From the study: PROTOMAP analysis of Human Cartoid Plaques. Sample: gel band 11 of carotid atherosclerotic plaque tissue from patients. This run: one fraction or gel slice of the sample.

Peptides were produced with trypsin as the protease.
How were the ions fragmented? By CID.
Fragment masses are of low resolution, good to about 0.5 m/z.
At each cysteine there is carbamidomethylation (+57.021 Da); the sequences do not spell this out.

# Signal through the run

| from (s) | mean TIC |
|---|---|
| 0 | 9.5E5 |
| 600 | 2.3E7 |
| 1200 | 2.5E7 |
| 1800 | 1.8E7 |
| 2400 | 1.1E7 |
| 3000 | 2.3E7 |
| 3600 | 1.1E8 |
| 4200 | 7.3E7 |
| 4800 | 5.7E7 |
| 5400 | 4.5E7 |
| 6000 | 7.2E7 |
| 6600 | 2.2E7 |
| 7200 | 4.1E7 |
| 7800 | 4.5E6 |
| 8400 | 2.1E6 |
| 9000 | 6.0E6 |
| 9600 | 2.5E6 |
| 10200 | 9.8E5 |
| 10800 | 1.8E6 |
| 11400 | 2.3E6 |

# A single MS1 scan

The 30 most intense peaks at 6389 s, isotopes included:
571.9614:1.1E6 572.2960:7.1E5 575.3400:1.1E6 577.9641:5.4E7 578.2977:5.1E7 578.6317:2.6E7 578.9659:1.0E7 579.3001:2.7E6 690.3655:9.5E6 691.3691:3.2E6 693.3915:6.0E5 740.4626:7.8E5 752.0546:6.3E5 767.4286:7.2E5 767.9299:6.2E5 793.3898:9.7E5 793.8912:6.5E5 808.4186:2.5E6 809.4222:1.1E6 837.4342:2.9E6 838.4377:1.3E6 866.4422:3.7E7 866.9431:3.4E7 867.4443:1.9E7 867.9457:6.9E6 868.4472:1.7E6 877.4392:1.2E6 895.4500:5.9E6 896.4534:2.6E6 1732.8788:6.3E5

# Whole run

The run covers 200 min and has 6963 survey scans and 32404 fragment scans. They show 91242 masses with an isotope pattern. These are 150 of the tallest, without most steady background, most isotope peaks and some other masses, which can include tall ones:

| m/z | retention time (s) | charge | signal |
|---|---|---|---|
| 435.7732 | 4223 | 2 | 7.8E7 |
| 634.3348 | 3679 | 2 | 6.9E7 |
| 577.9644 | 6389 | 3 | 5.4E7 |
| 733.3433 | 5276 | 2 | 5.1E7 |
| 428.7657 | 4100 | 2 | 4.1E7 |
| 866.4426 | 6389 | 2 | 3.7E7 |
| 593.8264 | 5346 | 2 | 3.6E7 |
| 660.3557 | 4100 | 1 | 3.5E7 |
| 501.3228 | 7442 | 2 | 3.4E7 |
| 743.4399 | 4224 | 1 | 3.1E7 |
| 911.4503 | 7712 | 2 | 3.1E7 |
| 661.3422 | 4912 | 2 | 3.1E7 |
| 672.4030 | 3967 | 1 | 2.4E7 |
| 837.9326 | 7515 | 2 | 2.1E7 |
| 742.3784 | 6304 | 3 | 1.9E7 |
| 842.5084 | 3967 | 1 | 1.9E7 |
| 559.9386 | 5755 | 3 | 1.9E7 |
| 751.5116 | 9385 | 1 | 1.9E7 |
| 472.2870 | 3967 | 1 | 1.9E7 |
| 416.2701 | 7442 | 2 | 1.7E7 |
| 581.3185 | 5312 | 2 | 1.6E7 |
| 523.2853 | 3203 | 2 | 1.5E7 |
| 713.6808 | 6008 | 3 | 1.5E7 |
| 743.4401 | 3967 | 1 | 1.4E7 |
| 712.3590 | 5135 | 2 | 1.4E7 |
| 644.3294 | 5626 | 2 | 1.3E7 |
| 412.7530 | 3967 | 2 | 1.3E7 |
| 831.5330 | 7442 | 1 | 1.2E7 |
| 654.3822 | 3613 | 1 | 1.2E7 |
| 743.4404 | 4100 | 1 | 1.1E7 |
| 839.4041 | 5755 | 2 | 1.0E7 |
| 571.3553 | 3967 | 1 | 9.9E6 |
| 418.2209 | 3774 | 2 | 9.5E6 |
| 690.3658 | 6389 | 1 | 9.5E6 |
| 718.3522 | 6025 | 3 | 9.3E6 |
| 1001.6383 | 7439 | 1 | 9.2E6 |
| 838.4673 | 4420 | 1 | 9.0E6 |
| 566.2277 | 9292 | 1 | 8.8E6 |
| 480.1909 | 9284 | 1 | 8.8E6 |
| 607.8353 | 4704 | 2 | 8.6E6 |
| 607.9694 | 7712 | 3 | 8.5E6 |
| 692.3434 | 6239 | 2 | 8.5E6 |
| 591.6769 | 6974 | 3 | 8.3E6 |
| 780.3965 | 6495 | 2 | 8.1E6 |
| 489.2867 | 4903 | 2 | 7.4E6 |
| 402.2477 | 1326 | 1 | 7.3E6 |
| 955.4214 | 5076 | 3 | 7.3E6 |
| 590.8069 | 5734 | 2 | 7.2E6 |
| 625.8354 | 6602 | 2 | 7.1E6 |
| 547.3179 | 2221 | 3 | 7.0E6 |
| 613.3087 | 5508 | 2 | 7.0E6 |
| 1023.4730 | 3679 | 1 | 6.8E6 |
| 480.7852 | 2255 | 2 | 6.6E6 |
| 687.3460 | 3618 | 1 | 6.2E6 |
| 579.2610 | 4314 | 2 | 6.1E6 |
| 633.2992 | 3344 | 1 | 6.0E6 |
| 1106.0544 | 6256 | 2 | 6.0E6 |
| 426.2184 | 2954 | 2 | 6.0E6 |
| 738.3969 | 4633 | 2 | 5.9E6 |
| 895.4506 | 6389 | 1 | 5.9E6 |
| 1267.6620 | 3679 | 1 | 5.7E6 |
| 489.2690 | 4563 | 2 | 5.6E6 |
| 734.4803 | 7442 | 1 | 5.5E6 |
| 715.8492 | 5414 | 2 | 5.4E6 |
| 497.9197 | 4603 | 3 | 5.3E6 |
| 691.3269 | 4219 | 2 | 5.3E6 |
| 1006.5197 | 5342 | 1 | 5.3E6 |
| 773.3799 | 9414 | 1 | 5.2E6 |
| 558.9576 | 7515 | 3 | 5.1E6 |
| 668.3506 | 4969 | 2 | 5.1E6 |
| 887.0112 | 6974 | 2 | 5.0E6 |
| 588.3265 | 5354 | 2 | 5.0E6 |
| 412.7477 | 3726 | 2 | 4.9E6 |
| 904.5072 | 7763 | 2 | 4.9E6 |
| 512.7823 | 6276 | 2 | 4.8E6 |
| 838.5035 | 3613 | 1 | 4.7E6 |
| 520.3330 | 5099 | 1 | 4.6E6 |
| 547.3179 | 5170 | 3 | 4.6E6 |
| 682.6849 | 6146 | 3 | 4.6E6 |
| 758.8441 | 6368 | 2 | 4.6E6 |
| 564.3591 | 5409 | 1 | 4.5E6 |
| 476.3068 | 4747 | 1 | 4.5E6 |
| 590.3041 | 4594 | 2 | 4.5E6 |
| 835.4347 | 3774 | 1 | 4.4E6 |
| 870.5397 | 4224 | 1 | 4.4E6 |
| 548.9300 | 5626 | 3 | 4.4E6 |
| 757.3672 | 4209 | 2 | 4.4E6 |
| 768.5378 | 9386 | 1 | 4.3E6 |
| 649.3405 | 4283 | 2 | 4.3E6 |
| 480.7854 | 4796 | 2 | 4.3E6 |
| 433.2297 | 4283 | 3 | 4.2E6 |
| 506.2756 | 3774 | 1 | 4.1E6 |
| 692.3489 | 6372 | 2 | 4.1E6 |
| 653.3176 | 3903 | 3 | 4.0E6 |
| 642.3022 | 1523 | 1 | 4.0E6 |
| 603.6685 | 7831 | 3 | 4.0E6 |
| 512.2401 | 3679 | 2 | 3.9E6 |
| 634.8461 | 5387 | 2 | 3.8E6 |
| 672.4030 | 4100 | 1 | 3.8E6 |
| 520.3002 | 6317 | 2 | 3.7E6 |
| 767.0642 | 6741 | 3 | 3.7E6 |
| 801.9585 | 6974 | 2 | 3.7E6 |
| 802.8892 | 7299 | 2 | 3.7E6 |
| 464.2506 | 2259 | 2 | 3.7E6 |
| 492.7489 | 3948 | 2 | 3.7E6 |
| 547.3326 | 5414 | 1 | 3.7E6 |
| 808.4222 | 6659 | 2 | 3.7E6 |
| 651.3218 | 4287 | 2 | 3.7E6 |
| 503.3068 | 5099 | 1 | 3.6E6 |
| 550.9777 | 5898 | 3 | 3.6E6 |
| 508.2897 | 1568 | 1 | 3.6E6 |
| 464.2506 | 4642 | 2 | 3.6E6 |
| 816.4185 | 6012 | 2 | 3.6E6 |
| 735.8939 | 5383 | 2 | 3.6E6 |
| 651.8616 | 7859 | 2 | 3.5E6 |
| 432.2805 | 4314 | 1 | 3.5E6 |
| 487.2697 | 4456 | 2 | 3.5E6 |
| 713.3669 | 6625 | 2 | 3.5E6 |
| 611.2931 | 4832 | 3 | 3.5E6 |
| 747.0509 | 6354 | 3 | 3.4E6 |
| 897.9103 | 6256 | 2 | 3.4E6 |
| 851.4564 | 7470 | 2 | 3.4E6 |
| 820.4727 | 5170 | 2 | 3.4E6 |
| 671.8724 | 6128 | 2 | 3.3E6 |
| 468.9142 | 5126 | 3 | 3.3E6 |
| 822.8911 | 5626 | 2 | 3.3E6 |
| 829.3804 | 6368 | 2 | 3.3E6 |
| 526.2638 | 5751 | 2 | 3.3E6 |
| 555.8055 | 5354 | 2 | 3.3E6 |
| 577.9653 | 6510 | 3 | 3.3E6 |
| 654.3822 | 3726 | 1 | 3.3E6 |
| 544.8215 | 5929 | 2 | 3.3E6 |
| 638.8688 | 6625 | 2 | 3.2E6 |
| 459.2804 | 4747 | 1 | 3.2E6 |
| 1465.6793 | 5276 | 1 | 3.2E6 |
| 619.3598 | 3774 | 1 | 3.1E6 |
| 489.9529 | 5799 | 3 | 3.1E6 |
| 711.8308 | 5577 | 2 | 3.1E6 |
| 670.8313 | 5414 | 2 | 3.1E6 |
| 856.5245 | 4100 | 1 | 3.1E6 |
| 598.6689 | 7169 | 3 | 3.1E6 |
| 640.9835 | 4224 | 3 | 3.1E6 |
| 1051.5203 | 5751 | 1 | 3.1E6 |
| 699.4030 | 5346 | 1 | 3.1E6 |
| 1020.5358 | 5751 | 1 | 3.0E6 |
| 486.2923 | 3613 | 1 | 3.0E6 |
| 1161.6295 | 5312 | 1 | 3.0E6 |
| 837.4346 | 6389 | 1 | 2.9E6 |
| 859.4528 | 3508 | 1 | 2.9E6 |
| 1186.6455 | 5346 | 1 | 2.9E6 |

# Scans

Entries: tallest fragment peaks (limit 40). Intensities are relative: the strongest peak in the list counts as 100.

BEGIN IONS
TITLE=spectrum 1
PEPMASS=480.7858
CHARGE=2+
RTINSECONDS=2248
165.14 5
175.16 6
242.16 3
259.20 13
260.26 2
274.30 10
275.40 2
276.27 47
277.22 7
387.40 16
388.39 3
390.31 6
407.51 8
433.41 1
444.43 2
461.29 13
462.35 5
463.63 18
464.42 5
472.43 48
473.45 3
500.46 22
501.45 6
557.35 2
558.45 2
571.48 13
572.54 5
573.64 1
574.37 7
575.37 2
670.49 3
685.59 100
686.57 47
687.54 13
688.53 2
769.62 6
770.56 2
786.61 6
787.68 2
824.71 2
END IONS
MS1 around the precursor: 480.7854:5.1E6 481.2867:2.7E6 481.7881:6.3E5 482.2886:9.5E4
Peptide: FQNALLVR (uncertain, 50%) or FQNALIVR (uncertain, 50%)
Fragment assignments (best match):
| m/z | ion |
|---|---|
| 685.59 | y6 |
| 686.57 | y6+i |
| 276.27 | b2 |
| 500.46 | y4 |
| 387.40 | y3 |
| 571.48 | y5 |
| 687.54 | b6 |
| 259.20 | b2-NH3 |
| 461.29 | b4 |
| 274.30 | y2 |
| 407.51 | y7^2 |
| 574.37 | b5 |
| 501.45 | y4+i |
| 786.61 | b7 |
| 390.31 | b3 |
| 769.62 | b7-NH3 |
| 175.16 | y1 |
| 572.54 | y5+i |
| 462.35 | b4+i |
| 388.39 | y3+i |
| 670.49 | b6-NH3 |
| 688.53 | b6+i |
| 575.37 | b5+i |
| 787.68 | b7+i |
| 557.35 | b5-NH3 |
| 444.43 | b4-NH3 |
| 770.56 | b7-NH3+i |

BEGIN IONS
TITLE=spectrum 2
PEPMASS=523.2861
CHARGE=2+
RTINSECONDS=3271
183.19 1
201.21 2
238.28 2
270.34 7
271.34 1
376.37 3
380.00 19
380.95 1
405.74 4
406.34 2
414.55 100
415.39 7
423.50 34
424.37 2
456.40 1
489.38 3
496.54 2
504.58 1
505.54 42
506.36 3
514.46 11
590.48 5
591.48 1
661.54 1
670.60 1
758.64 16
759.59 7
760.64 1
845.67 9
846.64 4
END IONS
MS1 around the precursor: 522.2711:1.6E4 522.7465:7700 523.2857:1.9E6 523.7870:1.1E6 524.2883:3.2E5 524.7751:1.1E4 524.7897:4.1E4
Peptide: LSSPATLNSR (secure, 99%)
Fragment assignments:
| m/z | ion |
|---|---|
| 414.55 | y8-H2O^2 |
| 423.50 | y8^2 |
| 380.00 | y7^2 |
| 758.64 | y7 |
| 514.46 | prec-H2O^2 |
| 845.67 | y8 |
| 759.59 | y7+i |
| 270.34 | b3-H2O |
| 590.48 | y5 |
| 846.64 | y8+i |
| 376.37 | y3 |
| 489.38 | y4 |
| 456.40 | b5 |
| 591.48 | y5+i |

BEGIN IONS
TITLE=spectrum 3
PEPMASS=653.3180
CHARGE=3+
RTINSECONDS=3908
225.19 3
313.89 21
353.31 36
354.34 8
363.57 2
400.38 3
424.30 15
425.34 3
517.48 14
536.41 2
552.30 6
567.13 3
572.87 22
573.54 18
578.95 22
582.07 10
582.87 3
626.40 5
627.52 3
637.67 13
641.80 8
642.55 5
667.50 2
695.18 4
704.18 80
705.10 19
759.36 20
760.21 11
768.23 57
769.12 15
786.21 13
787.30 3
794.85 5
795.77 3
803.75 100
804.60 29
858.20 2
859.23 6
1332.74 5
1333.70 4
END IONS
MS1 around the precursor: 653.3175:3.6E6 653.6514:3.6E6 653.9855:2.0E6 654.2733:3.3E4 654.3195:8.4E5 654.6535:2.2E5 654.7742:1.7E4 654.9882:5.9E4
Peptide: [-17.0265]-QLQAQDEEGGGHVPERPK (secure, 99%)
Fragment assignments:
| m/z | ion |
|---|---|
| 803.75 | y15^2 |
| 704.18 | y13^2 |
| 768.23 | y14^2 |
| 353.31 | b3 |
| 578.95 | y16^3 |
| 572.87 | y11-H2O^2 or y16-H2O^3 |
| 313.89 | y5^2 |
| 424.30 | b4 |
| 517.48 | y10^2 |
| 637.67 | y12-H2O^2 |
| 582.07 | y11^2 |
| 354.34 | b3+i |
| 552.30 | b5 |
| 626.40 | y5 |
| 1332.74 | b13 |
| 1333.70 | b13+i |
| 225.19 | b2 |
| 425.34 | b4+i |
| 400.38 | y3 |
| 858.20 | b16^2 |
| 363.57 | y6^2 |

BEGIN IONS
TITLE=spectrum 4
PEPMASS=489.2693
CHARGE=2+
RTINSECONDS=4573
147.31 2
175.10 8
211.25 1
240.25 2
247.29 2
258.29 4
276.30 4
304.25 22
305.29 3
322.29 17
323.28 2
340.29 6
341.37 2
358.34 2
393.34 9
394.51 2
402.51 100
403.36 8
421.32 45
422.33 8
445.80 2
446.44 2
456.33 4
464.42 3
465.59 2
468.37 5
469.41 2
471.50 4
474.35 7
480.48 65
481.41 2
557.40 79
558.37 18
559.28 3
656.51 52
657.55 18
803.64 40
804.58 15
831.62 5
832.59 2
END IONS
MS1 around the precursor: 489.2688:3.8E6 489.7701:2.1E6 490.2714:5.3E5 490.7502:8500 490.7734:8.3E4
Peptide: SSFVAPLEK (secure, 99%)
Fragment assignments:
| m/z | ion |
|---|---|
| 402.51 | y7^2 |
| 557.40 | y5 |
| 480.48 | prec-H2O^2 |
| 656.51 | y6 |
| 421.32 | b4 |
| 803.64 | y7 |
| 304.25 | b3-H2O |
| 558.37 | y5+i |
| 657.55 | y6+i |
| 322.29 | b3 |
| 804.58 | y7+i |
| 393.34 | a4 or y7-H2O^2 |
| 422.33 | b4+i |
| 175.10 | b2 |
| 474.35 | b5-H2O |
| 831.62 | b8 |
| 468.37 | y4-H2O |
| 258.29 | y2-H2O |
| 276.30 | y2 |
| 464.42 | a5 |
| 445.80 | y8^2 |
| 832.59 | b8+i |

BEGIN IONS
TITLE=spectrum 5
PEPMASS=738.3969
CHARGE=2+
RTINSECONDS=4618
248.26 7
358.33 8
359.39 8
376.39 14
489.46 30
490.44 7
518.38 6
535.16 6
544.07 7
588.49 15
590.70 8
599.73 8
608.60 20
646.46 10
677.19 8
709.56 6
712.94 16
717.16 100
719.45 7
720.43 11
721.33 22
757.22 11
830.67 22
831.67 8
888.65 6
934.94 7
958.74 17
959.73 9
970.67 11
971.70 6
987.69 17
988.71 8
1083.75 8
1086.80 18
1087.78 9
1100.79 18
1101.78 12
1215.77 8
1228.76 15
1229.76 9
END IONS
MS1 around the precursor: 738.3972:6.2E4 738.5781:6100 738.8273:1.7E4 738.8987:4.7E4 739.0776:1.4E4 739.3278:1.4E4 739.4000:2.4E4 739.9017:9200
Peptide: FLEQQNQVLQTK (secure, 99%)
Fragment assignments:
| m/z | ion |
|---|---|
| 489.46 | y4 |
| 830.67 | y7 |
| 608.60 | y10^2 |
| 1100.79 | b9 |
| 1086.80 | y9 |
| 987.69 | b8 |
| 958.74 | y8 |
| 1228.76 | b10 |
| 588.49 | y5 |
| 376.39 | y3 |
| 1101.78 | b9+i |
| 970.67 | b8-NH3 |
| 646.46 | b5 |
| 1087.78 | y9+i |
| 1229.76 | b10+i |
| 959.73 | y8+i |
| 988.71 | b8+i |
| 1083.75 | b9-NH3 |
| 831.67 | y7+i |
| 599.73 | y10-H2O^2 |
| 1215.77 | y10 |
| 359.39 | y3-NH3 |
| 358.33 | y3-H2O |
| 544.07 | y9^2 |
| 248.26 | y2 |
| 518.38 | b4 |
| 535.16 | y9-H2O^2 |
| 888.65 | b7 |
| 971.70 | b8-NH3+i |

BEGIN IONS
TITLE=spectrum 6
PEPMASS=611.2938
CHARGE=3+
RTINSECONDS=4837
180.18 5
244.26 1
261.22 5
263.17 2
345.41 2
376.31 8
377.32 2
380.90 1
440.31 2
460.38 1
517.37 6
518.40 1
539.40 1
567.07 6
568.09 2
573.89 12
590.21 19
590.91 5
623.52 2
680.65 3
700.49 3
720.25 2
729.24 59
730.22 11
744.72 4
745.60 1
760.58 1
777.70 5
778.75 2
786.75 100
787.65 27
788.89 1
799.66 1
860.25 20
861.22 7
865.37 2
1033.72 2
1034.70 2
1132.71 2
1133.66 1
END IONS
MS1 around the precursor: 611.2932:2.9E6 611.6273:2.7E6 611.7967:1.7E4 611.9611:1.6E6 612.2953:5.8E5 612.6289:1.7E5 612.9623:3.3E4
Peptide: IM[+15.9949]DPNIVGSEHYDVAR (secure, 99%)
Fragment assignments:
| m/z | ion |
|---|---|
| 786.75 | y14^2 |
| 729.24 | y13^2 |
| 860.25 | y15^2 |
| 573.89 | y15^3 |
| 376.31 | b3 |
| 567.07 | y10^2 |
| 517.37 | y9^2 |
| 261.22 | b2 |
| 777.70 | y14-H2O^2 |
| 744.72 | b13^2 |
| 680.65 | y12^2 |
| 700.49 | b6 |
| 1033.72 | y9 |
| 345.41 | y3 |
| 1034.70 | y9+i |
| 1132.71 | y10 |
| 377.32 | b3+i |
| 1133.66 | y10+i |
| 460.38 | y4 |

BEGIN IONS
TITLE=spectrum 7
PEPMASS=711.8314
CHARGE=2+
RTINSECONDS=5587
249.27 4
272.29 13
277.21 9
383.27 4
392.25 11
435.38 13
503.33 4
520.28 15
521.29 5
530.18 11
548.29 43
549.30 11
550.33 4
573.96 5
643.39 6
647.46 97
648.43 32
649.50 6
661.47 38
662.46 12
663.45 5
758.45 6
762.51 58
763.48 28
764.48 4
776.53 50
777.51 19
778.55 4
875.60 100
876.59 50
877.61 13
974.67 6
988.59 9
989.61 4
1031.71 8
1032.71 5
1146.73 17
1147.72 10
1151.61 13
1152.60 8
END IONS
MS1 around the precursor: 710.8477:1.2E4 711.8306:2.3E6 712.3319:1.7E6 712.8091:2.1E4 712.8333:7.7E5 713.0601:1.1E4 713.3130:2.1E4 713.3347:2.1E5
Peptide: FEDGVLDPDYPR (secure, 99%)
Fragment assignments:
| m/z | ion |
|---|---|
| 875.60 | y7 |
| 647.46 | y5 |
| 762.51 | y6 |
| 776.53 | b7 |
| 876.59 | y7+i |
| 548.29 | b5 |
| 661.47 | b6 |
| 648.43 | y5+i |
| 763.48 | y6+i |
| 777.51 | b7+i |
| 1146.73 | y10 |
| 520.28 | a5 |
| 1151.61 | b10 |
| 435.38 | y3 |
| 272.29 | y2 |
| 662.46 | b6+i |
| 549.30 | b5+i |
| 392.25 | b3 |
| 1147.72 | y10+i |
| 277.21 | b2 |
| 988.59 | b9 |
| 1152.60 | b10+i |
| 1031.71 | y9 |
| 643.39 | b6-H2O |
| 758.45 | b7-H2O |
| 974.67 | y8 |
| 573.96 | y10^2 |
| 1032.71 | y9+i |
| 989.61 | b9+i |
| 249.27 | a2 |

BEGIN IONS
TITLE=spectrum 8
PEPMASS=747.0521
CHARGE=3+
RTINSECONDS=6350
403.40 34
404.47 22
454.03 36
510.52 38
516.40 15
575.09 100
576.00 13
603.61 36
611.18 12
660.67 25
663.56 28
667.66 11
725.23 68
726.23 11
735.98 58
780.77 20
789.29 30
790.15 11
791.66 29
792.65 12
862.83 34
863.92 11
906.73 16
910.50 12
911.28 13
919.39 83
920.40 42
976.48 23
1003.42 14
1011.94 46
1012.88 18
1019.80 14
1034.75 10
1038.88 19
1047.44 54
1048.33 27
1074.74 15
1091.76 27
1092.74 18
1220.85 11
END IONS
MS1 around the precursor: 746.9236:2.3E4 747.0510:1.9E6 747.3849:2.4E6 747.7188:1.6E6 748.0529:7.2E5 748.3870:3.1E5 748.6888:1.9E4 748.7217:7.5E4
Peptide: LGEHNIE[+14.0157]VLEGNEQFINAAK (uncertain, 40%) or LGE[+14.0157]HNIEVLEGNEQFINAAK (uncertain, 40%)
Fragment assignments (best match):
| m/z | ion |
|---|---|
| 575.09 | b10^2 |
| 919.39 | b16^2 |
| 725.23 | b13^2 |
| 1047.44 | b19^2 |
| 1011.94 | b18^2 |
| 510.52 | b9^2 |
| 603.61 | b11^2 |
| 454.03 | b8^2 |
| 403.40 | y4 |
| 862.83 | b15^2 |
| 789.29 | b14^2 |
| 791.66 | y7 |
| 663.56 | y6 |
| 1091.76 | y10 |
| 660.67 | b12^2 |
| 1092.74 | y10+i |
| 906.73 | b8 |
| 516.40 | y5 |
| 1019.80 | b9 |
| 611.18 | y11^2 |
| 792.65 | y7+i |
| 667.66 | y12^2 |
| 1220.85 | y11 |
| 1034.75 | y9 |

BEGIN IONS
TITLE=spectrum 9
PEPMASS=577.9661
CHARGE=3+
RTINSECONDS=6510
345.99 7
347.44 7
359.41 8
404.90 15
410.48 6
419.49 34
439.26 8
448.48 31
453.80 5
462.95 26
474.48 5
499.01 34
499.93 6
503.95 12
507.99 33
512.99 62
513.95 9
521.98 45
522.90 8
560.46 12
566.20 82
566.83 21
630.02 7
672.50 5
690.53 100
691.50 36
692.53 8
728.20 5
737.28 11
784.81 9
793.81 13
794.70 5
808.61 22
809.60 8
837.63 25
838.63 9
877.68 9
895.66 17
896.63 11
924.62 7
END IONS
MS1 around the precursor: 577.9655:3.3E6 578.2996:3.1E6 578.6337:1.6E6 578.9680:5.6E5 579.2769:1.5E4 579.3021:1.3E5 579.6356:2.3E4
Peptide: GDSSTARMAIAPSAGALR (uncertain, 40%)
Fragment assignments:
| m/z | ion |
|---|---|
| 462.95 | y14^3 |
| 737.28 | y15^2 |
| 359.41 | y3 |
| 439.26 | b9^2 |

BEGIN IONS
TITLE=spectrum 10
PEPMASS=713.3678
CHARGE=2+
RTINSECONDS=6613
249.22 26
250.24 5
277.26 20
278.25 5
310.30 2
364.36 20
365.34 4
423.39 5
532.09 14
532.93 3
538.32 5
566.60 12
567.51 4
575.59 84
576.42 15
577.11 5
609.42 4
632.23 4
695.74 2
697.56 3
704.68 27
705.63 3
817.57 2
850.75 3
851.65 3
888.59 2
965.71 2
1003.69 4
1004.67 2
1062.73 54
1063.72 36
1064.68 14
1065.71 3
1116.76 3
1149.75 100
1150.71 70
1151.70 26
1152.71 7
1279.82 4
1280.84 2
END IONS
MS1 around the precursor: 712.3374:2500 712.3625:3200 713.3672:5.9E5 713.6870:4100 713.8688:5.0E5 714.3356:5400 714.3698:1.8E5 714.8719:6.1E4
Peptide: YISPDQLADLYK (secure, 99%)
Fragment assignments:
| m/z | ion |
|---|---|
| 1149.75 | y10 |
| 575.59 | y10^2 |
| 1150.71 | y10+i |
| 1062.73 | y9 |
| 1063.72 | y9+i |
| 704.68 | prec-H2O^2 |
| 249.22 | a2 |
| 364.36 | b3 |
| 277.26 | b2 |
| 576.42 | b5 |
| 532.09 | y9^2 |
| 566.60 | y10-H2O^2 |
| 423.39 | y3 |
| 538.32 | y4 |
| 365.34 | b3+i |
| 1279.82 | b11 |
| 609.42 | y5 |
| 1003.69 | b9 |
| 632.23 | y11^2 |
| 850.75 | y7 |
| 1116.76 | b10 |
| 1004.67 | b9+i |
| 817.57 | b7 |
| 1280.84 | b11+i |
| 888.59 | b8 |
| 965.71 | y8 |
| 310.30 | y2 |

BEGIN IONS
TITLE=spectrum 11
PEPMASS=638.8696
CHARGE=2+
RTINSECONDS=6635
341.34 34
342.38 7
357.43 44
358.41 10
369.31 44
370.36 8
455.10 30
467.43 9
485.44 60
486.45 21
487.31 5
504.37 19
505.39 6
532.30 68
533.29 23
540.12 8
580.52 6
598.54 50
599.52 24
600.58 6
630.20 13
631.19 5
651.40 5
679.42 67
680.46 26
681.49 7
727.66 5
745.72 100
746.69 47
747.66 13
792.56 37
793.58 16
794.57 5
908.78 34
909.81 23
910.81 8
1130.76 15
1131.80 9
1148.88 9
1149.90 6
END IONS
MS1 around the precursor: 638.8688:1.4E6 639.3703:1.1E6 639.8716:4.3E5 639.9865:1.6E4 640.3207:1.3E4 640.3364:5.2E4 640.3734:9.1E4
Peptide: [-17.0265]-QSGLYFIKPLK (secure, 99%)
Fragment assignments:
| m/z | ion |
|---|---|
| 745.72 | y6 |
| 532.30 | b5 |
| 679.42 | b6 |
| 485.44 | y4 |
| 598.54 | y5 |
| 746.69 | y6+i |
| 357.43 | y3 |
| 369.31 | b4 |
| 792.56 | b7 |
| 908.78 | y7 |
| 341.34 | a4 |
| 455.10 | y7^2 |
| 680.46 | b6+i |
| 599.52 | y5+i |
| 533.29 | b5+i |
| 909.81 | y7+i |
| 486.45 | y4+i |
| 504.37 | a5 |
| 793.58 | b7+i |
| 1130.76 | b10 |
| 630.20 | prec-H2O^2 |
| 358.41 | y3+i |
| 1131.80 | b10+i |
| 1148.88 | y10-NH3 |
| 467.43 | y4-H2O |
| 540.12 | y9^2 |
| 370.36 | b4+i |
| 1149.90 | y10-NH3+i |
| 580.52 | y5-H2O |
| 727.66 | y6-H2O |
| 651.40 | a6 |

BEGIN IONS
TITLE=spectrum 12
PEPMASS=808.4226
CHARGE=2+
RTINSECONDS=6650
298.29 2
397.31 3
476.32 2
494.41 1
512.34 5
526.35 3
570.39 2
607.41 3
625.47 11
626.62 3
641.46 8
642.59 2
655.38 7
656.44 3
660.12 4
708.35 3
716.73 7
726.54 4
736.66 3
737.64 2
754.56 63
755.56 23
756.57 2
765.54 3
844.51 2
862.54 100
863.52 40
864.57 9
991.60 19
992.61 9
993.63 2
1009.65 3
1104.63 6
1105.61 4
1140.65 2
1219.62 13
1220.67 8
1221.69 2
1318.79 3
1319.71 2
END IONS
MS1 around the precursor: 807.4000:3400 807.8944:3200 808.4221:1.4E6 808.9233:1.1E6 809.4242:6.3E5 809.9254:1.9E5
Peptide: AILVDLEPGTMDSVR (secure, 99%)
Fragment assignments:
| m/z | ion |
|---|---|
| 862.54 | y8 |
| 754.56 | b7 |
| 863.52 | y8+i |
| 755.56 | b7+i |
| 991.60 | y9 or b10-H2O |
| 1219.62 | y11 |
| 625.47 | b6 |
| 1220.67 | y11+i |
| 716.73 | y13^2 |
| 1104.63 | y10 |
| 512.34 | b5 |
| 660.12 | y12^2 |
| 1105.61 | y10+i |
| 726.54 | a7 |
| 607.41 | y5 |
| 708.35 | y6 |
| 1318.79 | y12 |
| 626.62 | b6+i |
| 397.31 | b4 |
| 1009.65 | b10 |
| 765.54 | y7 |
| 298.29 | b3 |
| 844.51 | y8-H2O |
| 476.32 | y4 |
| 1140.65 | b11 |
| 1319.71 | y12+i |
| 494.41 | b5-H2O |

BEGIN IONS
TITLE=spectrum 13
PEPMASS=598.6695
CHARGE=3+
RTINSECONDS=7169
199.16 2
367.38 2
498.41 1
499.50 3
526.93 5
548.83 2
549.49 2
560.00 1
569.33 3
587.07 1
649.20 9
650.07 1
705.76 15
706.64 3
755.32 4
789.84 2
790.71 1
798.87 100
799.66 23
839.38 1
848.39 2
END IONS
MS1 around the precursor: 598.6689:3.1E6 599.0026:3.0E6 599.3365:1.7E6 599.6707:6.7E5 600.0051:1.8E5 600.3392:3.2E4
Peptide: VVSVLTVVHQDWLNGK (probable, 90%)
Fragment assignments:
| m/z | ion |
|---|---|
| 798.87 | y14^2 |
| 705.76 | y12^2 |
| 649.20 | y11^2 |
| 755.32 | y13^2 |
| 499.50 | y8^2 |
| 199.16 | b2 |
| 848.39 | y15^2 |

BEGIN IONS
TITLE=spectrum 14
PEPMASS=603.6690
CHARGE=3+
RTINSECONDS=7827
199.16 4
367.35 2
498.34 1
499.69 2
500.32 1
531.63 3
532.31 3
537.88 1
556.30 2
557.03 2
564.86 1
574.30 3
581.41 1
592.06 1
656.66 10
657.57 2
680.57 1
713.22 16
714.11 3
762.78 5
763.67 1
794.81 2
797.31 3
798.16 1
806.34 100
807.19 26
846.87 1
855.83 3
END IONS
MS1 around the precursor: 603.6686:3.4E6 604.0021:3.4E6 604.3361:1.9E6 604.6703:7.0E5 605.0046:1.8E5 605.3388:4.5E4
Peptide: VVSVLTVLHQDWLN[+0.9840]GK (favoured, 75%) or VVSVLTVLHQ[+0.9840]DWLNGK (outside chance, 15%)
Fragment assignments (best match):
| m/z | ion |
|---|---|
| 806.34 | y14^2 |
| 713.22 | y12^2 |
| 656.66 | y11^2 |
| 762.78 | y13^2 |
| 199.16 | b2 |
| 855.83 | y15^2 |
| 556.30 | y9^2 |

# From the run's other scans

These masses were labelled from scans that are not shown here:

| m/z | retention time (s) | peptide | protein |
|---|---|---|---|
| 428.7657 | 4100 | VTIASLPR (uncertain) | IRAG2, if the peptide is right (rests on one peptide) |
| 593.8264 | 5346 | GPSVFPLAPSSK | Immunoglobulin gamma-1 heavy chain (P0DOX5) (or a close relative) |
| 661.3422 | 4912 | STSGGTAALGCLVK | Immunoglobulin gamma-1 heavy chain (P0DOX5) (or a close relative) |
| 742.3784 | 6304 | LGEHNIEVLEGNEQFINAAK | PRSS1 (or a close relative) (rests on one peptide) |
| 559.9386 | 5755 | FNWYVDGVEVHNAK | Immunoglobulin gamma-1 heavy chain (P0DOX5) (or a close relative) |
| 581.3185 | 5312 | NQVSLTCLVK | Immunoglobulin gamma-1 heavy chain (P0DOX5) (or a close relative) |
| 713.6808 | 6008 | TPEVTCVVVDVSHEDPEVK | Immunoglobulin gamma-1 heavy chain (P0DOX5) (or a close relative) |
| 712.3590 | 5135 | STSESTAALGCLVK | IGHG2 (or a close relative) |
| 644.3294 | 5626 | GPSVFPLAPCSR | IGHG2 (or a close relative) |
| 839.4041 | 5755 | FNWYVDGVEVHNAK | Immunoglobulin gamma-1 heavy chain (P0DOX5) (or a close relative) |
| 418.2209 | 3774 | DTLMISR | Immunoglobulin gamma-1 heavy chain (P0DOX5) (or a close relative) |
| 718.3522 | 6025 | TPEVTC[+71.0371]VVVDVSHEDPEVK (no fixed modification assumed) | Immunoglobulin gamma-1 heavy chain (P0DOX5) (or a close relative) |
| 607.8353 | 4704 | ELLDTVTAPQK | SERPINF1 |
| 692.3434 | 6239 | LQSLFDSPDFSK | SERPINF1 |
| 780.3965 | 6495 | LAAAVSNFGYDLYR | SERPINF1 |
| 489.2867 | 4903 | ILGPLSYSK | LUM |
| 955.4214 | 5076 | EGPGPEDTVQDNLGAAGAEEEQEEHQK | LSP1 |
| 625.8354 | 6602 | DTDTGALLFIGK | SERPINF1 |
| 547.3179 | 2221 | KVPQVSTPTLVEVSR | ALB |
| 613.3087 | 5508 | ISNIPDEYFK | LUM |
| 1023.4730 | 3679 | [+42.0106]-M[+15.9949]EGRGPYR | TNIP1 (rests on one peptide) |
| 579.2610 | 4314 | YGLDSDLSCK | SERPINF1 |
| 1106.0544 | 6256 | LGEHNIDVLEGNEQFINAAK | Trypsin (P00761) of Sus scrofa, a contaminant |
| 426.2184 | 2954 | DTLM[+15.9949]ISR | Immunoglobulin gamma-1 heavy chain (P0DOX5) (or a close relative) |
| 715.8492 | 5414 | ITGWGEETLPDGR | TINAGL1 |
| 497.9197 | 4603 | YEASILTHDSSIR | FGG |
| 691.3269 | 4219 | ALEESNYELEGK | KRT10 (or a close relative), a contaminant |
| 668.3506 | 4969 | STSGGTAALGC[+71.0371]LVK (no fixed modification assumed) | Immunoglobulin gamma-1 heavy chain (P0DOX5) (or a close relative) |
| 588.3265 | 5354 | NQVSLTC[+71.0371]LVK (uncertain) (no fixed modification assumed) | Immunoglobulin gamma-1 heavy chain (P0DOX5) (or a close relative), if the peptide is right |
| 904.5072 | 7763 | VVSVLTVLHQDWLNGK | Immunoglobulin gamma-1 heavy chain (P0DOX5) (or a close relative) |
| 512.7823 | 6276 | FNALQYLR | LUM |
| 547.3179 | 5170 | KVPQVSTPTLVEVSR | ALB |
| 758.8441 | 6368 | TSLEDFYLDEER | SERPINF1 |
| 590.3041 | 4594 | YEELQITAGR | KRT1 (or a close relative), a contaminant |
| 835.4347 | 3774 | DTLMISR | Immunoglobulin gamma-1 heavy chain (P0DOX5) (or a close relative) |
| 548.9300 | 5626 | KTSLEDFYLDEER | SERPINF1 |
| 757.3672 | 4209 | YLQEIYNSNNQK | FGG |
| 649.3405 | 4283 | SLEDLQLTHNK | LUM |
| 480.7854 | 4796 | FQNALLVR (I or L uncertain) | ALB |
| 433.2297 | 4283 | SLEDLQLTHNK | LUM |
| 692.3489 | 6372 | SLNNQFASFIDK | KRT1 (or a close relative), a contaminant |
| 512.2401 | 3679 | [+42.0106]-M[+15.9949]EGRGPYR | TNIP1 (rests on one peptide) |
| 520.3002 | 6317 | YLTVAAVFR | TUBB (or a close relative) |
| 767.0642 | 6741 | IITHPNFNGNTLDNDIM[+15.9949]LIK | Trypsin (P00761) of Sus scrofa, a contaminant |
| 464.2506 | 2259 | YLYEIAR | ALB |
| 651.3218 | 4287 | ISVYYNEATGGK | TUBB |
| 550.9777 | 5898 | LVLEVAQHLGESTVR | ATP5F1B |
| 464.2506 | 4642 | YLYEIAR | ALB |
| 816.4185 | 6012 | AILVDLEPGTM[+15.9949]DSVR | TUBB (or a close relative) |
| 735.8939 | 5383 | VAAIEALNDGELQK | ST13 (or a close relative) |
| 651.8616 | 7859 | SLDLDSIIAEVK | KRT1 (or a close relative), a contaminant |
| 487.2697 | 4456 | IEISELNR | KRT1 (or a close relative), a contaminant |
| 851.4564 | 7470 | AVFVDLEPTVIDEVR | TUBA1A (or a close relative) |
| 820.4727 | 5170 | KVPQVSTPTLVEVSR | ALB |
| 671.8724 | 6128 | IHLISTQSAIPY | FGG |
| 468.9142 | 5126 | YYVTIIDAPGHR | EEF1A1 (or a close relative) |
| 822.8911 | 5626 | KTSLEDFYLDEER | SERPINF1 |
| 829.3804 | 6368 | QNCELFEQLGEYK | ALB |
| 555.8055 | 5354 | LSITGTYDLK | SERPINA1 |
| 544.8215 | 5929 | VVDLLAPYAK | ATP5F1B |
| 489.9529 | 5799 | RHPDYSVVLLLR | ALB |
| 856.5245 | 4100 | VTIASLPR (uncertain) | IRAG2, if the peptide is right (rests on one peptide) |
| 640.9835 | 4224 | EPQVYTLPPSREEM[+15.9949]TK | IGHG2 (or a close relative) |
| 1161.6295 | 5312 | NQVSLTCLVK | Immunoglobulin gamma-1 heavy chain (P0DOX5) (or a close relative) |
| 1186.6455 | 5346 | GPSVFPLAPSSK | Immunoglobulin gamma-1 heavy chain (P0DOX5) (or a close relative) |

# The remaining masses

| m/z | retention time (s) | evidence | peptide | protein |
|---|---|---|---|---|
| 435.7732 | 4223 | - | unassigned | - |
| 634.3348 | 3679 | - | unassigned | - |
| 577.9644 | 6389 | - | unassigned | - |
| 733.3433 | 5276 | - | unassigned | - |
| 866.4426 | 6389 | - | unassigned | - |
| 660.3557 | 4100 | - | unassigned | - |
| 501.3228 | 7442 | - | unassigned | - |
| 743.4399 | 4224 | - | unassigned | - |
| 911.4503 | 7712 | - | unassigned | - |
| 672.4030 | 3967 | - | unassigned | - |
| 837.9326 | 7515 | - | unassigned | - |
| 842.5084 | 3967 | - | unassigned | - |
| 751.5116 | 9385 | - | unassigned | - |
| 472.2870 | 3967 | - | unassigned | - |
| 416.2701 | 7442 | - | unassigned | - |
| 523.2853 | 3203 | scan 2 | LSSPATLNSR | Trypsin (P00761) of Sus scrofa, a contaminant |
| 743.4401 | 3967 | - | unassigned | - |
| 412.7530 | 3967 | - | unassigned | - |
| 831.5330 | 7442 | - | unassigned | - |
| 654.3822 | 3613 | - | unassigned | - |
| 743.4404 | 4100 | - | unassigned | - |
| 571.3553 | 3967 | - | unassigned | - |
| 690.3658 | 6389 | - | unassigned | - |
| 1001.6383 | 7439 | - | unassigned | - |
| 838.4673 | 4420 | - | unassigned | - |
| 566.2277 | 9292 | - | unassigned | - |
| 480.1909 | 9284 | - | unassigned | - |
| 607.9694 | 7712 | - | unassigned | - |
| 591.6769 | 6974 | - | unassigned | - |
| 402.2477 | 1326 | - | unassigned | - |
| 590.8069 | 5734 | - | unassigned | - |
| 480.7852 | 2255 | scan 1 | FQNALLVR (I or L uncertain) | ALB |
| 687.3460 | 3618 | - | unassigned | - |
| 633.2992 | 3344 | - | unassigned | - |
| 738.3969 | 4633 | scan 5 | FLEQQNQVLQTK | KRT1 (or a close relative), a contaminant |
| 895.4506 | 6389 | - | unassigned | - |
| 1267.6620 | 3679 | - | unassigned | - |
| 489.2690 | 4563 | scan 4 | SSFVAPLEK | SERPINF1 |
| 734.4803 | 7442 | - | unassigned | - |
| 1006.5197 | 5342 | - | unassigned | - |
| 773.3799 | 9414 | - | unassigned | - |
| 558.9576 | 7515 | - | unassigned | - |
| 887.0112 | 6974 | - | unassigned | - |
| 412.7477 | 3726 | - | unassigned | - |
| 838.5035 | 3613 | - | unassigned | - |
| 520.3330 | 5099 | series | probably a PEG-type polymer or detergent, in a series 44.026 Da apart in neutral mass | - |
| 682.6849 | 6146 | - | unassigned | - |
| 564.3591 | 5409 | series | probably a PEG-type polymer or detergent, in a series 44.026 Da apart in neutral mass | - |
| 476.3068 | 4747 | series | probably a PEG-type polymer or detergent, in a series 44.026 Da apart in neutral mass | - |
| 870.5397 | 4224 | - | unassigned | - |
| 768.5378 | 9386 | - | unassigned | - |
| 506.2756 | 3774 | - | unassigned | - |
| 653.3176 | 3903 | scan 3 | [-17.0265]-QLQAQDEEGGGHVPERPK | LSP1 |
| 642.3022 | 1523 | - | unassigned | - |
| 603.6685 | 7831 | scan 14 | VVSVLTVLHQDWLN[+0.9840]GK (site uncertain) | Immunoglobulin gamma-1 heavy chain (P0DOX5) (or a close relative) |
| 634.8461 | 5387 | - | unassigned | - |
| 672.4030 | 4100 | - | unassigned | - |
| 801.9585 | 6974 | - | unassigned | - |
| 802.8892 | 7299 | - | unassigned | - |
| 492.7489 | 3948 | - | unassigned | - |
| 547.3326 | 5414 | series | probably a PEG-type polymer or detergent, in a series 44.026 Da apart in neutral mass | - |
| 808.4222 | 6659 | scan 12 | AILVDLEPGTMDSVR | TUBB (or a close relative) |
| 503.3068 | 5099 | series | probably a PEG-type polymer or detergent, in a series 44.026 Da apart in neutral mass | - |
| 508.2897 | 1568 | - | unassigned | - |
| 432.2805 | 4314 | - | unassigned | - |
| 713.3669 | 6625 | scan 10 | YISPDQLADLYK | ENO1 |
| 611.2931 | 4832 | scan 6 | IM[+15.9949]DPNIVGSEHYDVAR | ATP5F1B |
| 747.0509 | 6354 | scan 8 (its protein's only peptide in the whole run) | LGEHNIE[+14.0157]VLEGNEQFINAAK (site uncertain) | PRSS1 (or a close relative) (rests on one peptide) |
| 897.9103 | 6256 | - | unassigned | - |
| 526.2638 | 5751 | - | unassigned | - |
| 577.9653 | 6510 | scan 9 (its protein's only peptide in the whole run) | GDSSTARMAIAPSAGALR (only a guess) | PWWP4, if the peptide is right (rests on one peptide) |
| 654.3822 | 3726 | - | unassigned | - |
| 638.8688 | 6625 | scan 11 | [-17.0265]-QSGLYFIKPLK | FGG |
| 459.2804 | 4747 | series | probably a PEG-type polymer or detergent, in a series 44.026 Da apart in neutral mass | - |
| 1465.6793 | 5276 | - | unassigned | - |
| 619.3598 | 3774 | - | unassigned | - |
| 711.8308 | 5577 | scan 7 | FEDGVLDPDYPR | VTN |
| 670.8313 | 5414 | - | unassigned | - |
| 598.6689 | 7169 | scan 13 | VVSVLTVVHQDWLNGK | IGHG2 |
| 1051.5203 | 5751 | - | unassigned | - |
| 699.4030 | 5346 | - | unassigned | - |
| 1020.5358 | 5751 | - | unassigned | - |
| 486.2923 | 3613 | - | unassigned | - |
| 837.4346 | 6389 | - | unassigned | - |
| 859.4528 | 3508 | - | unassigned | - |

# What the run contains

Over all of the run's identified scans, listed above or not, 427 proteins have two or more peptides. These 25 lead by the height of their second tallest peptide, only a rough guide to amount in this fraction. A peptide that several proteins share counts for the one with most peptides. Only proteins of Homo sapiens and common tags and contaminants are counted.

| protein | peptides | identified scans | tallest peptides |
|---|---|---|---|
| Trypsin (P00761, Sus scrofa), a common contaminant | 20 | 136 | 6.5E7 3.2E7 1.5E7 |
| Immunoglobulin gamma-1 heavy chain (P0DOX5) | 31 | 270 | 3.6E7 3.1E7 1.9E7 |
| Immunoglobulin heavy constant gamma 2 (IGHG2, P01859) | 11 | 167 | 1.4E7 1.3E7 4.9E6 |
| Pigment epithelium-derived factor (SERPINF1, P36955) | 22 | 112 | 8.6E6 8.5E6 8.1E6 |
| Albumin (ALB, P02768) | 54 | 602 | 7.8E6 7.0E6 6.6E6 |
| Lumican (LUM, P51884) | 21 | 138 | 7.4E6 7.0E6 6.1E6 |
| Keratin, type II cytoskeletal 1 (KRT1, P04264), a common contaminant | 52 | 314 | 5.9E6 4.5E6 4.1E6 |
| Fibrinogen gamma chain (FGG, P02679) | 27 | 158 | 5.3E6 4.4E6 3.3E6 |
| Lymphocyte-specific protein 1 (LSP1, P33241) | 25 | 228 | 7.3E6 4.0E6 2.7E6 |
| ATP synthase F(1) complex subunit beta, mitochondrial (ATP5F1B, P06576) | 25 | 194 | 4.8E6 3.8E6 3.6E6 |
| Tubulin beta chain (TUBB, P07437) | 32 | 189 | 3.7E6 3.7E6 3.7E6 |
| Elongation factor 1-alpha 1 (EEF1A1, P68104) (or a close relative) | 17 | 60 | 6.6E6 3.3E6 2.5E6 |
| Alpha-enolase (ENO1, P06733) | 26 | 119 | 3.5E6 2.9E6 2.8E6 |
| Alpha-1-antitrypsin (SERPINA1, P01009) | 30 | 104 | 3.3E6 2.9E6 2.7E6 |
| Hsc70-interacting protein (ST13, P50502) (or a close relative) | 10 | 55 | 3.6E6 2.9E6 2.2E6 |
| Vitronectin (VTN, P04004) | 11 | 43 | 3.1E6 2.6E6 1.1E6 |
| Keratin, type I cytoskeletal 10 (KRT10, P13645), a common contaminant | 34 | 161 | 5.3E6 2.4E6 2.2E6 |
| Actin, aortic smooth muscle (ACTA2, P62736) (or a close relative) | 17 | 80 | 3.1E6 2.3E6 1.9E6 |
| Tubulin alpha-1A chain (TUBA1A, Q71U36) (or a close relative) | 17 | 64 | 3.4E6 2.1E6 1.5E6 |
| Tubulointerstitial nephritis antigen-like (TINAGL1, Q9GZM7) | 15 | 91 | 5.4E6 1.8E6 1.3E6 |
| Perilipin-2 (PLIN2, Q99541) | 18 | 109 | 1.8E6 1.7E6 1.1E6 |
| Perilipin-3 (PLIN3, O60664) | 17 | 94 | 2.0E6 1.7E6 1.5E6 |
| Dynactin subunit 2 (DCTN2, Q13561) | 20 | 76 | 2.0E6 1.7E6 1.7E6 |
| Prolargin (PRELP, P51888) | 14 | 90 | 1.9E6 1.6E6 1.1E6 |
| Procollagen C-endopeptidase enhancer 1 (PCOLCE, Q15113) | 19 | 82 | 1.8E6 1.5E6 1.1E6 |